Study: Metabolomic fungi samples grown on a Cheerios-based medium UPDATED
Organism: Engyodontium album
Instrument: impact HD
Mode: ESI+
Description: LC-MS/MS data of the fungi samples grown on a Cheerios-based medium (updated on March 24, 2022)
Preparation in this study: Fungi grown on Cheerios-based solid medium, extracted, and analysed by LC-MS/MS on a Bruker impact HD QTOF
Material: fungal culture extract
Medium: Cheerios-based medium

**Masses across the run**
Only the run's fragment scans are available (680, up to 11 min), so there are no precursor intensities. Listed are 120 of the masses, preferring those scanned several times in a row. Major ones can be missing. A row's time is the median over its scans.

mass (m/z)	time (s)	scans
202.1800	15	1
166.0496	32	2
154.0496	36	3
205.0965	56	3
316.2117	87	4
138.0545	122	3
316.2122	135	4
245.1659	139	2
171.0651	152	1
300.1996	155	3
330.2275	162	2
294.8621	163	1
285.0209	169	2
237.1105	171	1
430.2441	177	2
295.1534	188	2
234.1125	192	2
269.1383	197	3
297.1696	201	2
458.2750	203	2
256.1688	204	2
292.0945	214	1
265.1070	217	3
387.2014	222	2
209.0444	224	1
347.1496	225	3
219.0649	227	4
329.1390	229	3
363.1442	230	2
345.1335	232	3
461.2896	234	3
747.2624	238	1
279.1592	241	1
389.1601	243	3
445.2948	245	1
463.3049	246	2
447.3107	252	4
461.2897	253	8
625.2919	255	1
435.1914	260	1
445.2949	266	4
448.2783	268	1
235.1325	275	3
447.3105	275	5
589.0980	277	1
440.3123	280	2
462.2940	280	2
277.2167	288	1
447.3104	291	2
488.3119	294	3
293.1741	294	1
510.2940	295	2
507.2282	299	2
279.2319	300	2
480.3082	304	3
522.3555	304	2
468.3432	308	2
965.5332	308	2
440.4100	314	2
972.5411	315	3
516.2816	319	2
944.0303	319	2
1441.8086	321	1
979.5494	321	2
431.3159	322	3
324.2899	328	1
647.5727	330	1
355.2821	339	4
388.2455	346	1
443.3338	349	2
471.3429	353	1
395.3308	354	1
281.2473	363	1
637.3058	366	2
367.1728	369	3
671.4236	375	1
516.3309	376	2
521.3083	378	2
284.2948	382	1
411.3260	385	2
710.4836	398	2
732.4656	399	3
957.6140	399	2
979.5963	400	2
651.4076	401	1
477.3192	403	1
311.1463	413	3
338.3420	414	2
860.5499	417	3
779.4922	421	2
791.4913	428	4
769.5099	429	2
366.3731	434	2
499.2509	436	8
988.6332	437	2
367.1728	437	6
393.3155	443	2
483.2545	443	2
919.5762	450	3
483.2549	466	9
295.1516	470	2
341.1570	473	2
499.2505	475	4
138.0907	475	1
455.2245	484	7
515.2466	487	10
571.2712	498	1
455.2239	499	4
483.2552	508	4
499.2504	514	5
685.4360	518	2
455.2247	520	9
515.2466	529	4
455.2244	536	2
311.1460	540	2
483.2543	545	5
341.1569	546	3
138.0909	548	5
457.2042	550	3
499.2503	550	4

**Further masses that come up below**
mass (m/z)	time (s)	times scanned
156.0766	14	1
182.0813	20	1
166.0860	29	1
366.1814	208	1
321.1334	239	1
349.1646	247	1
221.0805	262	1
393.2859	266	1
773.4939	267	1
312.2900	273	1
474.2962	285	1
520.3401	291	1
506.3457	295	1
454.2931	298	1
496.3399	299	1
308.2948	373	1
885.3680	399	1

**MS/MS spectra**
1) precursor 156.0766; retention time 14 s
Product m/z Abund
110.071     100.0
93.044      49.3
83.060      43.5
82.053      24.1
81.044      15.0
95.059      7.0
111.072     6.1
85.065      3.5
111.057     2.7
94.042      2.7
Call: C6H9N3O2, seen as [M+H]+. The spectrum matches histidine, OC(=O)C(N)Cc1cnc[nH]1 (MSI level 2).
Assigned peaks: 110.071 C5H8N3+ histidine immonium; 95.059 C5H7N2+ loss of CH3NO2; 93.044 C5H5N2+ loss of CH5NO2; 83.060 C4H7N2+ loss of C2H3NO2; 81.044 C4H5N2+ loss of C2H5NO2

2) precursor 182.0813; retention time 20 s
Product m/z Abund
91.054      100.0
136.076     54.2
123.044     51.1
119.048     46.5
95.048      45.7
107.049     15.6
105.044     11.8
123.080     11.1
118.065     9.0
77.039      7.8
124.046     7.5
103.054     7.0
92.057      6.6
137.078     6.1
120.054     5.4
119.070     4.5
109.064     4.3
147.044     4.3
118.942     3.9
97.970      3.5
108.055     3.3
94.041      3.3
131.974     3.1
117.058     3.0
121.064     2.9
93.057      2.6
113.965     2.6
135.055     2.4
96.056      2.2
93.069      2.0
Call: Formula C9H11NO3, ion [M+H]+. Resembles Tyrosine (NC(Cc1ccc(O)cc1)C(=O)O) but not peak for peak; possibly an isomer. Class: Carboxylic acids and derivatives.
Assigned peaks: 147.044 C9H7O2+ loss of H2O + NH3; 136.076 C8H10NO+ loss of CH2O2; 121.064 C8H9O+ loss of CH3NO2; 119.048 C8H7O+ loss of CH5NO2; 109.064 C7H9O+ loss of C2H3NO2; 107.049 C7H7O+ loss of C2H5NO2; 95.048 C6H7O+ loss of C3H5NO2; 93.069 C7H9+ loss of C2H3NO3; 91.054 C7H7+ loss of C2H5NO3; 77.039 C6H5+

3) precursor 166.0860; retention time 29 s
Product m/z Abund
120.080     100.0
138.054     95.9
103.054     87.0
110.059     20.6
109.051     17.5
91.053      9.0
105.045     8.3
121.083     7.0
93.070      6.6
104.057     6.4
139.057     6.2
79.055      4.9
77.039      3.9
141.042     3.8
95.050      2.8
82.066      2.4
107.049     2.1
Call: Formula C9H11NO2, ion [M+H]+. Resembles Phenylalanine (NC(Cc1ccccc1)C(=O)O) but not peak for peak; possibly an isomer.
Assigned peaks: 120.080 C8H10N+ loss of CH2O2; 103.054 C8H7+ loss of CH5NO2; 95.050 C6H7O+ loss of C3H5NO; 93.070 C7H9+ loss of C2H3NO2; 91.053 C7H7+ loss of C2H5NO2

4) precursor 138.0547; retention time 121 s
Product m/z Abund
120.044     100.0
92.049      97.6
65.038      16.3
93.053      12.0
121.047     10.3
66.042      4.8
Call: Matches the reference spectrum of 2-Aminobenzoic acid. Formula C7H7NO2, ion [M+H]+, structure Nc1ccccc1C(=O)O. Class: Benzene and substituted derivatives.
Assigned peaks: 120.044 C7H6NO+ loss of H2O; 92.049 C6H6N+ loss of CH2O2; 65.038 C5H5+ loss of C2H3NO2

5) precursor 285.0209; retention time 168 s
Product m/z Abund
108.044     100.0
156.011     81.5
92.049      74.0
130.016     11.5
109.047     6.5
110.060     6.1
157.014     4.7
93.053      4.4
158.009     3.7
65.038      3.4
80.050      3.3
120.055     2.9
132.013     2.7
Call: Sulfachloropyridazine, C10H9ClN4O2S, [M+H]+, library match (level 2). SMILES n1nc(Cl)ccc1NS(=O)(=O)c1ccc(N)cc1. (Benzenoids > Benzene and substituted derivatives).
Assigned peaks: 156.011 C6H6NO2S+; 130.016 C4H5ClN3+; 120.055 C6H6N3+; 110.060 C6H8NO+; 108.044 C6H6NO+; 92.049 C6H6N+; 65.038 C5H5+

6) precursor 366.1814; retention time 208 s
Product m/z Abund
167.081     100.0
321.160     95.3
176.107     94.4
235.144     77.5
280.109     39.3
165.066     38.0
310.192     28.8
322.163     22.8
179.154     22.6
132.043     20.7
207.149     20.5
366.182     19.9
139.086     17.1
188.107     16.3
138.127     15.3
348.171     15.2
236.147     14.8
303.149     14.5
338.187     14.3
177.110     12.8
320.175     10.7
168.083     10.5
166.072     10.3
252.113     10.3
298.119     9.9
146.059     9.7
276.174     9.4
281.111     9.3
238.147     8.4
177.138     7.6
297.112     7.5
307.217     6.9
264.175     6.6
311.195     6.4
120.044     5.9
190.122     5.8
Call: Brevianamide A, C21H23N3O3, [M+H]+, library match (level 2). SMILES CC1(C)C2CC34CCCN3C(=O)C2(CC12Nc1ccccc1C2=O)NC4=O. (Azaspirodecane derivatives).
Assigned peaks: 366.182 precursor; 348.171 C21H22N3O2+ loss of H2O; 321.160 C20H21N2O2+ loss of CH3NO; 320.175 C20H22N3O+ loss of CH2O2; 310.192 C19H24N3O+ loss of C2O2; 303.149 C20H19N2O+ loss of CH5NO2; 235.144 C13H19N2O2+; 207.149 C12H19N2O+; 188.107 C12H14NO+; 179.154 C11H19N2+; 177.138 C11H17N2+; 176.107 C11H14NO+; 167.081 C8H11N2O2+; 165.066 C8H9N2O2+; 146.059 C9H8NO+; 139.086 C7H11N2O+; 138.127 C9H16N+; 132.043 C8H6NO+; 120.044 C7H6NO+

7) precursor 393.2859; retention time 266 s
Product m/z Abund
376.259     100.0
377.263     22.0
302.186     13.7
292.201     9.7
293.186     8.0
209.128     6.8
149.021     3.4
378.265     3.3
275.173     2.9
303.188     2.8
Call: Tentatively CC(C)(C)C(=O)Nc1cc(NC(=O)C(C)(C)C)cc(NC(=O)C(C)(C)C)c1 (C21H33N3O3, [M+NH4]+). (p = 0.67). Class: Benzene and substituted derivatives.
Assigned peaks: 376.259 C21H34N3O3+ loss of NH3; 302.186 C19H26O3+•; 293.186 C16H25N2O3+; 292.201 C16H26N3O2+; 209.128 C11H17N2O2+
Candidates for C21H33N3O3 [M+NH4]+, with the chance of each: CC(C)(C)C(=O)Nc1cc(NC(=O)C(C)(C)C)cc(NC(=O)C(C)(C)C)c1 (0.67); N-[3,5-bis(2-methylbutanoylamino)phenyl]-2-methylbutanamide, CCC(C)C(=O)Nc1cc(NC(=O)C(C)CC)cc(NC(=O)C(C)CC)c1 (0.05); none of these (0.28)

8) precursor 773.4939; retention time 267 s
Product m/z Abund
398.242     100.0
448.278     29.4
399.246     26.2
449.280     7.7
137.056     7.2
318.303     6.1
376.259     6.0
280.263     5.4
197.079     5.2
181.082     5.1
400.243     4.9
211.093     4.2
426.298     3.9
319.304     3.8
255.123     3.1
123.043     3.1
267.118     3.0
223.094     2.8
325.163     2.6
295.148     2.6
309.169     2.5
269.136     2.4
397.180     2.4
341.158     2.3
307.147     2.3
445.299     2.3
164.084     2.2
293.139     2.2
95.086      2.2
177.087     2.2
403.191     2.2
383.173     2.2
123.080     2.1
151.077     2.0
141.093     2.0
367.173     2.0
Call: Appears at about the same time as scan 7, and together they fit one molecule, C21H33N3O3, as [M+NH4]+ there and [2M+Na]+ here. Tentatively CC(C)(C)C(=O)Nc1cc(NC(=O)C(C)(C)C)cc(NC(=O)C(C)(C)C)c1 (C21H33N3O3, [2M+Na]+). (p = 0.59). Class: Benzene and substituted derivatives. Another ion of the same compound would help confirm this.
Assigned peaks: 280.263 C18H34NO+; 197.079 C9H10N4Na+

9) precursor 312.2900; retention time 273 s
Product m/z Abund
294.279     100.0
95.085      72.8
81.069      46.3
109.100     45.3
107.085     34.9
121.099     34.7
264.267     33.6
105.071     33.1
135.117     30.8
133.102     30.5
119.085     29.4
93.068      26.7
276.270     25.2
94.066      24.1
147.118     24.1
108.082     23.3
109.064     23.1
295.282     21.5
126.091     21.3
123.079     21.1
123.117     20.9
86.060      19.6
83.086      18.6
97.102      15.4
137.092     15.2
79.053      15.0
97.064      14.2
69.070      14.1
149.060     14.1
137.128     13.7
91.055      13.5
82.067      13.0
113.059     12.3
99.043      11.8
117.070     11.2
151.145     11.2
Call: Tentatively the lipid SPB 19:2;O2 (C19H37NO2, [M+H]+). (p = 0.66).
Assigned peaks: 294.279 C19H36NO+ loss of H2O; 264.267 C18H34N+ loss of CH4O2; 135.117 C10H15+; 126.091 C7H12NO+; 123.117 C9H15+; 119.085 C9H11+; 117.070 C9H9+; 113.059 C6H9O2+; 109.100 C8H13+; 109.064 C7H9O+; 107.085 C8H11+; 97.064 C6H9O+; 95.085 C7H11+; 91.055 C7H7+; 86.060 C4H8NO+; 83.086 C6H11+; 81.069 C6H9+; 69.070 C5H9+

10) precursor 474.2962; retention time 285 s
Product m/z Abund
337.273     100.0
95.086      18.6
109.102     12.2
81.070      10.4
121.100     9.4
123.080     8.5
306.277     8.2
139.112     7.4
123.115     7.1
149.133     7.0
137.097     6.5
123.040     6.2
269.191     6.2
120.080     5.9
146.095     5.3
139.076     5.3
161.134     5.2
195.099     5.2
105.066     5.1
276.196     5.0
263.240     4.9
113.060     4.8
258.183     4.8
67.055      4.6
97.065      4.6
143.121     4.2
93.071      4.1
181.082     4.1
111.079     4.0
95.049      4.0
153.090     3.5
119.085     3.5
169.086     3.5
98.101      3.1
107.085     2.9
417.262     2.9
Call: [M+H]+ of C26H39N3O5; a weak lead is Beauveriolide VII, CCCCC(C)C1CC(=O)NC(Cc2ccccc2)C(=O)NC(C)C(=O)NC(C(C)C)C(=O)O1 or something close to it. A better scan would help confirm this. (p = 0.54).
Assigned peaks: 337.273 C21H37O3+; 306.277 C20H36NO+; 276.196 C17H26NO2+; 258.183 C17H24NO+; 181.082 C5H13N2O5+; 146.095 C10H12N+; 139.112 C9H15O+; 139.076 C8H11O2+; 121.100 C9H13+; 120.080 C8H10N+; 109.102 C8H13+; 105.066 C3H9N2O2+; 97.065 C6H9O+; 95.086 C7H11+; 81.070 C6H9+; 67.055 C5H7+

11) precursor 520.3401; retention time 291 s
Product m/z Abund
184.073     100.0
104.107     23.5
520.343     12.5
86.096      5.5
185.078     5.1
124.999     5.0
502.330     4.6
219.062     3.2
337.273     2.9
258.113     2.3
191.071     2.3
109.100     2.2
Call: Lipid: LPC 18:2 (C26H50NO7P, [M+H]+).
Assigned peaks: 520.343 precursor; 502.330 C26H49NO6P+ loss of H2O; 184.073 C5H15NO4P+; 124.999 C2H6O4P+; 104.107 C5H14NO+; 86.096 C5H12N+

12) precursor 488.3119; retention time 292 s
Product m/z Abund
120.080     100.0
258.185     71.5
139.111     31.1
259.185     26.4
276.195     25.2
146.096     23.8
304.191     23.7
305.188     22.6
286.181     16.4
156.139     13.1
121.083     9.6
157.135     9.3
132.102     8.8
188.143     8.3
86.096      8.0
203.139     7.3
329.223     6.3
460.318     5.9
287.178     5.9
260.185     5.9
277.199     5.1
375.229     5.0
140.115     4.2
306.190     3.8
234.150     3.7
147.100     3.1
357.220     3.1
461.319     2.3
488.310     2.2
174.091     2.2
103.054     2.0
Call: [M+H]+ of C27H41N3O5; a weak lead is Beauveriolide III, CCCCC(C)C1CC(O)=NC(Cc2ccccc2)C(O)=NC(C)C(O)=NC(C(C)CC)C(=O)O1 or something close to it. (p = 0.51).
Assigned peaks: 488.310 precursor; 460.318 C26H42N3O4+ loss of CO; 329.223 C20H29N2O2+; 304.191 C18H26NO3+; 276.195 C17H26NO2+; 260.185 C13H26NO4+; 258.185 C17H24NO+; 203.139 C9H19N2O3+; 188.143 C13H18N+; 156.139 C9H18NO+; 146.096 C10H12N+; 139.111 C9H15O+; 132.102 C6H14NO2+; 120.080 C8H10N+; 86.096 C5H12N+
Candidates for C27H41N3O5 [M+H]+, with the chance of each: Beauveriolide III, CCCCC(C)C1CC(O)=NC(Cc2ccccc2)C(O)=NC(C)C(O)=NC(C(C)CC)C(=O)O1 (0.23); Beauverolide I, CCCCC(C)C1CC(=O)NC(Cc2ccccc2)C(=O)NC(C)C(=O)NC(CC(C)C)C(=O)O1 (0.13); none of these (0.64)

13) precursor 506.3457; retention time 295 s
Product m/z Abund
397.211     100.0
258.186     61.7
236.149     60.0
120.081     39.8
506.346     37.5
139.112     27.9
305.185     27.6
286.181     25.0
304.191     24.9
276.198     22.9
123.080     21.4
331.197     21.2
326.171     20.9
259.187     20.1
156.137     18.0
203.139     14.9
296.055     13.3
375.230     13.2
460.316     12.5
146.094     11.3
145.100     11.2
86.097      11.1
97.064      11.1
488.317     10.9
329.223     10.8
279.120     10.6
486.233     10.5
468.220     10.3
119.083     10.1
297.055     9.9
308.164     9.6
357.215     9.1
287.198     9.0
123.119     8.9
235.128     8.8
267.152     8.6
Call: Lipid: LDGTS 19:5 (C29H47NO6, [M+H]+).
Assigned peaks: 506.346 precursor; 460.316 C28H44O5+•; 375.230 C26H31O2+; 326.171 C17H26O6+•; 304.191 C18H26NO3+; 287.198 C19H27O2+; 258.186 C17H24NO+; 236.149 C10H22NO5+; 156.137 C9H18NO+; 145.100 C11H13+; 139.112 C9H15O+; 120.081 C8H10N+; 97.064 C6H9O+

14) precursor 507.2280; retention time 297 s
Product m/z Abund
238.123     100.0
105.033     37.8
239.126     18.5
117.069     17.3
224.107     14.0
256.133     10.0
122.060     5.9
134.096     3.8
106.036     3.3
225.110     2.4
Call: C32H30N2O4, seen as [M+H]+. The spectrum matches Asperphenamate, O=C(NC(COC(=O)C(Cc1ccccc1)NC(=O)c1ccccc1)Cc1ccccc1)c1ccccc1 (MSI level 2).
Assigned peaks: 256.133 C16H18NO2+; 238.123 C16H16NO+; 224.107 C15H14NO+; 134.096 C9H12N+; 122.060 C7H8NO+; 117.069 C9H9+; 105.033 C7H5O+ benzoyl

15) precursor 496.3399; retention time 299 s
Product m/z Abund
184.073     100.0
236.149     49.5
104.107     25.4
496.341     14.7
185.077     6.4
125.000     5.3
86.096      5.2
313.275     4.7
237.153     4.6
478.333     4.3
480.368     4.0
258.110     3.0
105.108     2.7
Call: Lipid: LPC 16:0 (C24H50NO7P, [M+H]+).
Assigned peaks: 496.341 precursor; 184.073 C5H15NO4P+; 125.000 C2H6O4P+; 104.107 C5H14NO+; 86.096 C5H12N+

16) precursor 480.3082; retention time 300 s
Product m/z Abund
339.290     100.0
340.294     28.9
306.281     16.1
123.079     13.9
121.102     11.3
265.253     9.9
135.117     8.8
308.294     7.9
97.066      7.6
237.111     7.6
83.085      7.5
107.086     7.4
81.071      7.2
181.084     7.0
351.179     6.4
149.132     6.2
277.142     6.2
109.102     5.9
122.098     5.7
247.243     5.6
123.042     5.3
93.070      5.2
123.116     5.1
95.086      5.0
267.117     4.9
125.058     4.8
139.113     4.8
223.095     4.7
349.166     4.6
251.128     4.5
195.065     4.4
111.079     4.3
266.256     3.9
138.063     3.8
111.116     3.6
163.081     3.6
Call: Lipid: LPE 18:1 (C23H46NO7P, [M+H]+). The chain is known only by its carbons and double bonds.
Assigned peaks: 339.290 C21H39O3+; 308.294 C20H38NO+; 265.253 C18H33O+; 251.128 C14H19O4+; 237.111 C13H17O4+; 223.095 C12H15O4+; 195.065 C10H11O4+; 181.084 C10H13O3+; 149.132 C11H17+; 135.117 C10H15+; 125.058 C7H9O2+; 123.116 C9H15+; 121.102 C9H13+; 109.102 C8H13+; 107.086 C8H11+; 95.086 C7H11+; 93.070 C7H9+; 83.085 C6H11+

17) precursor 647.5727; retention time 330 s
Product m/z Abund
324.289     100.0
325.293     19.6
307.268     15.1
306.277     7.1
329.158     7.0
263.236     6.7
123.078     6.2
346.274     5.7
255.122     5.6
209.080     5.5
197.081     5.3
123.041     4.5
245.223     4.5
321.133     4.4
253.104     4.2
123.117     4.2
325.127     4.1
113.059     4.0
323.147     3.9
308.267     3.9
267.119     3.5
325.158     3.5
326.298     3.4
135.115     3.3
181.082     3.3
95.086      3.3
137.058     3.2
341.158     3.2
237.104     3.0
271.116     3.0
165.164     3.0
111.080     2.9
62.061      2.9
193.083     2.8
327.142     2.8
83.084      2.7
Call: Likely the lipid NAE 18:2 (C20H37NO2, [2M+H]+). Another ion of the same compound would help confirm this. (p = 0.71).
Assigned peaks: 346.274 C22H36NO2+; 324.289 C20H38NO2+; 306.277 C20H36NO+; 263.236 C18H31O+; 209.080 C11H13O4+; 197.081 C10H13O4+; 123.117 C9H15+; 113.059 C6H9O2+

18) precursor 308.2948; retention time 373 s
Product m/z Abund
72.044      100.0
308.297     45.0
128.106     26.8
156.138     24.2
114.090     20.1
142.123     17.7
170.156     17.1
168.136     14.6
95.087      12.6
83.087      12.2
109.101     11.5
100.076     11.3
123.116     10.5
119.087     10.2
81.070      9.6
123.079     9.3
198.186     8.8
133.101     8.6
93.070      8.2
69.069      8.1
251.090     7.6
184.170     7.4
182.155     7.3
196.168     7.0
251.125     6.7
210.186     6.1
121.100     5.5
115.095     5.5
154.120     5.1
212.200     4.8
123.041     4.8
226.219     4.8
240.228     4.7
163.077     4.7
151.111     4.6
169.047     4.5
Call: Tentatively the lipid FA 18:2 amide of dimethylamine (C20H37NO, [M+H]+). (p = 0.58).
Assigned peaks: 308.297 precursor; 212.200 C13H26NO+ loss of C7H12; 196.168 C12H22NO+; 156.138 C9H18NO+; 151.111 C10H15O+; 142.123 C8H16NO+; 133.101 C10H13+; 128.106 C7H14NO+; 123.116 C9H15+; 121.100 C9H13+; 114.090 C6H12NO+; 109.101 C8H13+; 100.076 C5H10NO+; 93.070 C7H9+; 81.070 C6H9+; 72.044 C3H6NO+; 69.069 C5H9+

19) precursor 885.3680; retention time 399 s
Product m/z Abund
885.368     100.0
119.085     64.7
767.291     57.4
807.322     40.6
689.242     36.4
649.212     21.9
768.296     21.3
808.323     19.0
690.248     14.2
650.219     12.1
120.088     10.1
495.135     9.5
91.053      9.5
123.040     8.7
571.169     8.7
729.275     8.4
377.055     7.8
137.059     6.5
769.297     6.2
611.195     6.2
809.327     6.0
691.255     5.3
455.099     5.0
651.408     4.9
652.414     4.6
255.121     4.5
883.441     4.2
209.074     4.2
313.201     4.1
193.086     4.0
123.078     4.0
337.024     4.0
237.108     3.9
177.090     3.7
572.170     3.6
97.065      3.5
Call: Tentatively CC(C)(c1ccccc1)c1ccc(OP2(=O)OCC3(CO2)COP(=O)(Oc2ccc(C(C)(C)c4ccccc4)cc2C(C)(C)c2ccccc2)OC3)c(C(C)(C)c2ccccc2)c1 (C53H58O8P2, [M+H]+). (p = 0.54).
Assigned peaks: 885.368 precursor; 807.322 C47H53O8P2+ loss of C6H6; 729.275 C41H47O8P2+; 313.201 C17H29O5+; 255.121 C13H19O5+; 193.086 C11H13O3+; 177.090 C11H13O2+; 137.059 C8H9O2+; 119.085 C9H11+; 97.065 C6H9O+; 91.053 C7H7+
Candidates for C53H58O8P2 [M+H]+, with the chance of each: CC(C)(c1ccccc1)c1ccc(OP2(=O)OCC3(CO2)COP(=O)(Oc2ccc(C(C)(C)c4ccccc4)cc2C(C)(C)c2ccccc2)OC3)c(C(C)(C)c2ccccc2)c1 (0.54); none of these (0.46)

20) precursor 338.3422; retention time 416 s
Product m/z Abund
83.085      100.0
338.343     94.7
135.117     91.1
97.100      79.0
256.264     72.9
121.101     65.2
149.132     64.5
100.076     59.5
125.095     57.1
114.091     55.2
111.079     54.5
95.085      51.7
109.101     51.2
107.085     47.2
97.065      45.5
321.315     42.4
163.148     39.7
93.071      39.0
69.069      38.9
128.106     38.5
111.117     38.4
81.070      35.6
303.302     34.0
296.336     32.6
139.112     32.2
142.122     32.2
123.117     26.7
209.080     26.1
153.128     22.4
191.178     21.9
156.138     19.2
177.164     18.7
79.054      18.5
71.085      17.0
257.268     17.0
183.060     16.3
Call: Level 3: C22H43NO | [M+H]+ | FA 22:1 amide or isomer. Compound class: fatty acid amide.
Assigned peaks: 338.343 precursor; 321.315 C22H41O+ loss of NH3; 303.302 C22H39+ loss of H2O + NH3; 177.164 C13H21+; 163.148 C12H19+; 156.138 C9H18NO+; 153.128 C10H17O+; 149.132 C11H17+; 142.122 C8H16NO+; 139.112 C9H15O+; 135.117 C10H15+; 128.106 C7H14NO+; 125.095 C8H13O+; 123.117 C9H15+; 121.101 C9H13+; 114.091 C6H12NO+; 111.117 C8H15+; 111.079 C7H11O+; 109.101 C8H13+; 107.085 C8H11+; 100.076 C5H10NO+; 97.100 C7H13+; 97.065 C6H9O+; 95.085 C7H11+; 83.085 C6H11+; 81.070 C6H9+; 71.085 C5H11+; 69.069 C5H9+

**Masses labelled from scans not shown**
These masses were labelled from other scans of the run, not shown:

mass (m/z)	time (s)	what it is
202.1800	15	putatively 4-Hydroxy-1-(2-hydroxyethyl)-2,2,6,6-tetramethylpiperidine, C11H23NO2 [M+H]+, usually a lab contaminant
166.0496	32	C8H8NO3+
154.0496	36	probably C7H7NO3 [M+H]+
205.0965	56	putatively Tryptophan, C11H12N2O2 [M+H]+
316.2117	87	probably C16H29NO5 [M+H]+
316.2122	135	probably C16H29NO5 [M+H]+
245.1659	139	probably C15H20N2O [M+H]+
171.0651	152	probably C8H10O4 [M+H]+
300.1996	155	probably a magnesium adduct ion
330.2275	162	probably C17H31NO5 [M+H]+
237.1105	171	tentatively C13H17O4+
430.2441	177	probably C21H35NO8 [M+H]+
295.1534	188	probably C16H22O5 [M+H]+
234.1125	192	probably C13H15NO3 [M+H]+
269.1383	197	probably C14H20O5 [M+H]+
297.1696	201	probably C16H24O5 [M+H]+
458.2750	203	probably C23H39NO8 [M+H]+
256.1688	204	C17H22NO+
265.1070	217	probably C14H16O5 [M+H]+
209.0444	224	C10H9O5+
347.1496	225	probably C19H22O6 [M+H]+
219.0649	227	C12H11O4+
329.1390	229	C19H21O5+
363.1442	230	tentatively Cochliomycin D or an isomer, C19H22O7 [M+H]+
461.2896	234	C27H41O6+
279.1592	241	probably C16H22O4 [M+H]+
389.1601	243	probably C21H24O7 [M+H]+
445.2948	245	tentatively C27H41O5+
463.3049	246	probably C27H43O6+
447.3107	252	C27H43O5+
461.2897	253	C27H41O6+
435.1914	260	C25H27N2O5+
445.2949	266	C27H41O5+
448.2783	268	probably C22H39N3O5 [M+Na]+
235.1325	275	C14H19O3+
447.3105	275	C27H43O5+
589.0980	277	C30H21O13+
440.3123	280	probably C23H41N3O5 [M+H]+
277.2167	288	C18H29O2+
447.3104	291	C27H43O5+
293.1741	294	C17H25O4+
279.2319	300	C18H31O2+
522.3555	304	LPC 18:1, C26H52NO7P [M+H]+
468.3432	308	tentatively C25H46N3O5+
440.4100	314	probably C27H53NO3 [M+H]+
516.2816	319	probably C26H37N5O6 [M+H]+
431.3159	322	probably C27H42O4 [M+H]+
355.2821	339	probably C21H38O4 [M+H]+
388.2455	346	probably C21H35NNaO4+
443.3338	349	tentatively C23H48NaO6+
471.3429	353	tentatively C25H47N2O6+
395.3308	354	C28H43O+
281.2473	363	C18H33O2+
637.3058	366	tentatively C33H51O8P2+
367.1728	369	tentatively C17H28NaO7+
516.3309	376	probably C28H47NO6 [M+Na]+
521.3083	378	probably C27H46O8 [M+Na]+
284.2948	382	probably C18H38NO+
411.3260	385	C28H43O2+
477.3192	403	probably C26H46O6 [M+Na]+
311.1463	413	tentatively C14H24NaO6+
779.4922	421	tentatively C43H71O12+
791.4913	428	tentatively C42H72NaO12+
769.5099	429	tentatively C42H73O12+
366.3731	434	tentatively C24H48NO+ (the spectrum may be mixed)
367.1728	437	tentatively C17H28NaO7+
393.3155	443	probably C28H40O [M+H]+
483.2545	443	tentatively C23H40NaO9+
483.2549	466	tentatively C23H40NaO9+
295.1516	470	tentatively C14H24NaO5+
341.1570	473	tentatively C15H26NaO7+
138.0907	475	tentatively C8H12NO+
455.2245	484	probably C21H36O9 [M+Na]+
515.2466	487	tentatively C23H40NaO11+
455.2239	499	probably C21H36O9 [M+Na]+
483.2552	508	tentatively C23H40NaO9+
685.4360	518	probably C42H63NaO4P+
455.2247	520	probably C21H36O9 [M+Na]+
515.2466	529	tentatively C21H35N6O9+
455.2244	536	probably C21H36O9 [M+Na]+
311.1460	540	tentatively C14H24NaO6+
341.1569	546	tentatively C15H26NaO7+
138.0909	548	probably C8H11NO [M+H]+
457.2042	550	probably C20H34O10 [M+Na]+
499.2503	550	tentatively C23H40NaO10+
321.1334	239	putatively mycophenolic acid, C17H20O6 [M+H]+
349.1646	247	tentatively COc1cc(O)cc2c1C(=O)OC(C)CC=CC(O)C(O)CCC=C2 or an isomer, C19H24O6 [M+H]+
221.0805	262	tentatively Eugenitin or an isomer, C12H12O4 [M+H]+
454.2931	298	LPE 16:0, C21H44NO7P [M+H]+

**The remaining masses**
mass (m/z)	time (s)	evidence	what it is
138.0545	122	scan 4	putatively 2-Aminobenzoic acid, C7H7NO2 [M+H]+
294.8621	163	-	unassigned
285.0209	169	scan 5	putatively Sulfachloropyridazine, C10H9ClN4O2S [M+H]+, often an added standard
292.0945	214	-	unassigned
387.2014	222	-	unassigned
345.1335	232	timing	probably [M+H-H2O]+ of the molecule that gives 363.1442 (tentatively Cochliomycin D or an isomer)
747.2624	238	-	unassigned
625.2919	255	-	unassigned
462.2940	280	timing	probably [M+Na]+ of the molecule that gives 440.3123 (C23H41N3O5)
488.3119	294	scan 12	tentatively Beauveriolide III or an isomer, C27H41N3O5 [M+H]+
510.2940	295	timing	probably [M+Na]+ of the molecule that gives 488.3119 (tentatively Beauveriolide III or an isomer)
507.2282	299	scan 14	putatively Asperphenamate, C32H30N2O4 [M+H]+
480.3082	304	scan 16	LPE 18:1, C23H46NO7P [M+H]+
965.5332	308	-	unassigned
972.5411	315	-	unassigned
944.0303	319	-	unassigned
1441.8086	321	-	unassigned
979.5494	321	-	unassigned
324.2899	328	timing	probably [M+H]+ of the molecule that gives 647.5727 (likely NAE 18:2)
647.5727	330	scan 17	likely NAE 18:2, C20H37NO2 [2M+H]+
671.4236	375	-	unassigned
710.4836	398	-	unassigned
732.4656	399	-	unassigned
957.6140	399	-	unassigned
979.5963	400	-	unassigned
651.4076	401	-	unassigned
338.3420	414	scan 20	tentatively FA 22:1 amide or an isomer, C22H43NO [M+H]+, usually a lab contaminant
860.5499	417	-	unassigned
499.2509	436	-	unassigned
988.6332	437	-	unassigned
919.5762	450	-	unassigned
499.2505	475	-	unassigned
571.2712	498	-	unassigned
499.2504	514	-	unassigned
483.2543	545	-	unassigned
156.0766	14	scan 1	putatively histidine, C6H9N3O2 [M+H]+
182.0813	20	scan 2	tentatively Tyrosine or an isomer, C9H11NO3 [M+H]+
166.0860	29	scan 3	tentatively Phenylalanine or an isomer, C9H11NO2 [M+H]+
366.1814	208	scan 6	putatively Brevianamide A, C21H23N3O3 [M+H]+
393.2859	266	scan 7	tentatively CC(C)(C)C(=O)Nc1cc(NC(=O)C(C)(C)C)cc(NC(=O)C(C)(C)C)c1, C21H33N3O3 [M+NH4]+, usually a lab contaminant
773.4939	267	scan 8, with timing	probably [2M+Na]+ of the molecule that gives 393.2859 (C21H33N3O3), usually a lab contaminant
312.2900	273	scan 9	tentatively SPB 19:2;O2, C19H37NO2 [M+H]+
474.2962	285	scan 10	tentatively Beauveriolide VII or an isomer, C26H39N3O5 [M+H]+
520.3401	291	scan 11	LPC 18:2, C26H50NO7P [M+H]+
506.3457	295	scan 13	LDGTS 19:5, C29H47NO6 [M+H]+
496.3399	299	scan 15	LPC 16:0, C24H50NO7P [M+H]+
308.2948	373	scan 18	tentatively FA 18:2 amide of dimethylamine, C20H37NO [M+H]+
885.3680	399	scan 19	tentatively CC(C)(c1ccccc1)c1ccc(OP2(=O)OCC3(CO2)COP(=O)(Oc2ccc(C(C)(C)c4ccccc4)cc2C(C)(C)c2ccccc2)OC3)c(C(C)(C)c2ccccc2)c1, C53H58O8P2 [M+H]+, usually a lab contaminant

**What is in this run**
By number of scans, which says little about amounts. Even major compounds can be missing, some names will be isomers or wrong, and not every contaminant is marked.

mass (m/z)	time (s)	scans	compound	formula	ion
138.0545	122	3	putatively 2-Aminobenzoic acid	C7H7NO2	[M+H]+
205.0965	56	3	putatively Tryptophan	C11H12N2O2	[M+H]+
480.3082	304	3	LPE 18:1	C23H46NO7P	[M+H]+
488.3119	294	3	tentatively Beauveriolide III or an isomer	C27H41N3O5	[M+H]+
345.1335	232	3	tentatively Cochliomycin D or an isomer	C19H22O7	probably [M+H-H2O]+
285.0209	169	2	putatively Sulfachloropyridazine, often an added standard	C10H9ClN4O2S	[M+H]+
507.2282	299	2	putatively Asperphenamate	C32H30N2O4	[M+H]+
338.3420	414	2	tentatively FA 22:1 amide or an isomer, usually a lab contaminant	C22H43NO	[M+H]+
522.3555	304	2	LPC 18:1	C26H52NO7P	[M+H]+
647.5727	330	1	likely NAE 18:2	C20H37NO2	[2M+H]+
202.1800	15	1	putatively 4-Hydroxy-1-(2-hydroxyethyl)-2,2,6,6-tetramethylpiperidine, usually a lab contaminant	C11H23NO2	[M+H]+
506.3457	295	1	LDGTS 19:5	C29H47NO6	[M+H]+
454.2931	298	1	LPE 16:0	C21H44NO7P	[M+H]+
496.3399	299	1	LPC 16:0	C24H50NO7P	[M+H]+
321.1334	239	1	putatively mycophenolic acid	C17H20O6	[M+H]+
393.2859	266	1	tentatively CC(C)(C)C(=O)Nc1cc(NC(=O)C(C)(C)C)cc(NC(=O)C(C)(C)C)c1, usually a lab contaminant	C21H33N3O3	[M+NH4]+
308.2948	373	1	tentatively FA 18:2 amide of dimethylamine	C20H37NO	[M+H]+
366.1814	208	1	putatively Brevianamide A	C21H23N3O3	[M+H]+
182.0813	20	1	tentatively Tyrosine or an isomer	C9H11NO3	[M+H]+
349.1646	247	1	tentatively COc1cc(O)cc2c1C(=O)OC(C)CC=CC(O)C(O)CCC=C2 or an isomer	C19H24O6	[M+H]+
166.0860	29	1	tentatively Phenylalanine or an isomer	C9H11NO2	[M+H]+
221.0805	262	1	tentatively Eugenitin or an isomer	C12H12O4	[M+H]+
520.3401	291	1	LPC 18:2	C26H50NO7P	[M+H]+
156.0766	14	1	putatively histidine	C6H9N3O2	[M+H]+
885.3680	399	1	tentatively CC(C)(c1ccccc1)c1ccc(OP2(=O)OCC3(CO2)COP(=O)(Oc2ccc(C(C)(C)c4ccccc4)cc2C(C)(C)c2ccccc2)OC3)c(C(C)(C)c2ccccc2)c1, usually a lab contaminant	C53H58O8P2	[M+H]+
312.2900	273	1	tentatively SPB 19:2;O2	C19H37NO2	[M+H]+
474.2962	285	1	tentatively Beauveriolide VII or an isomer	C26H39N3O5	[M+H]+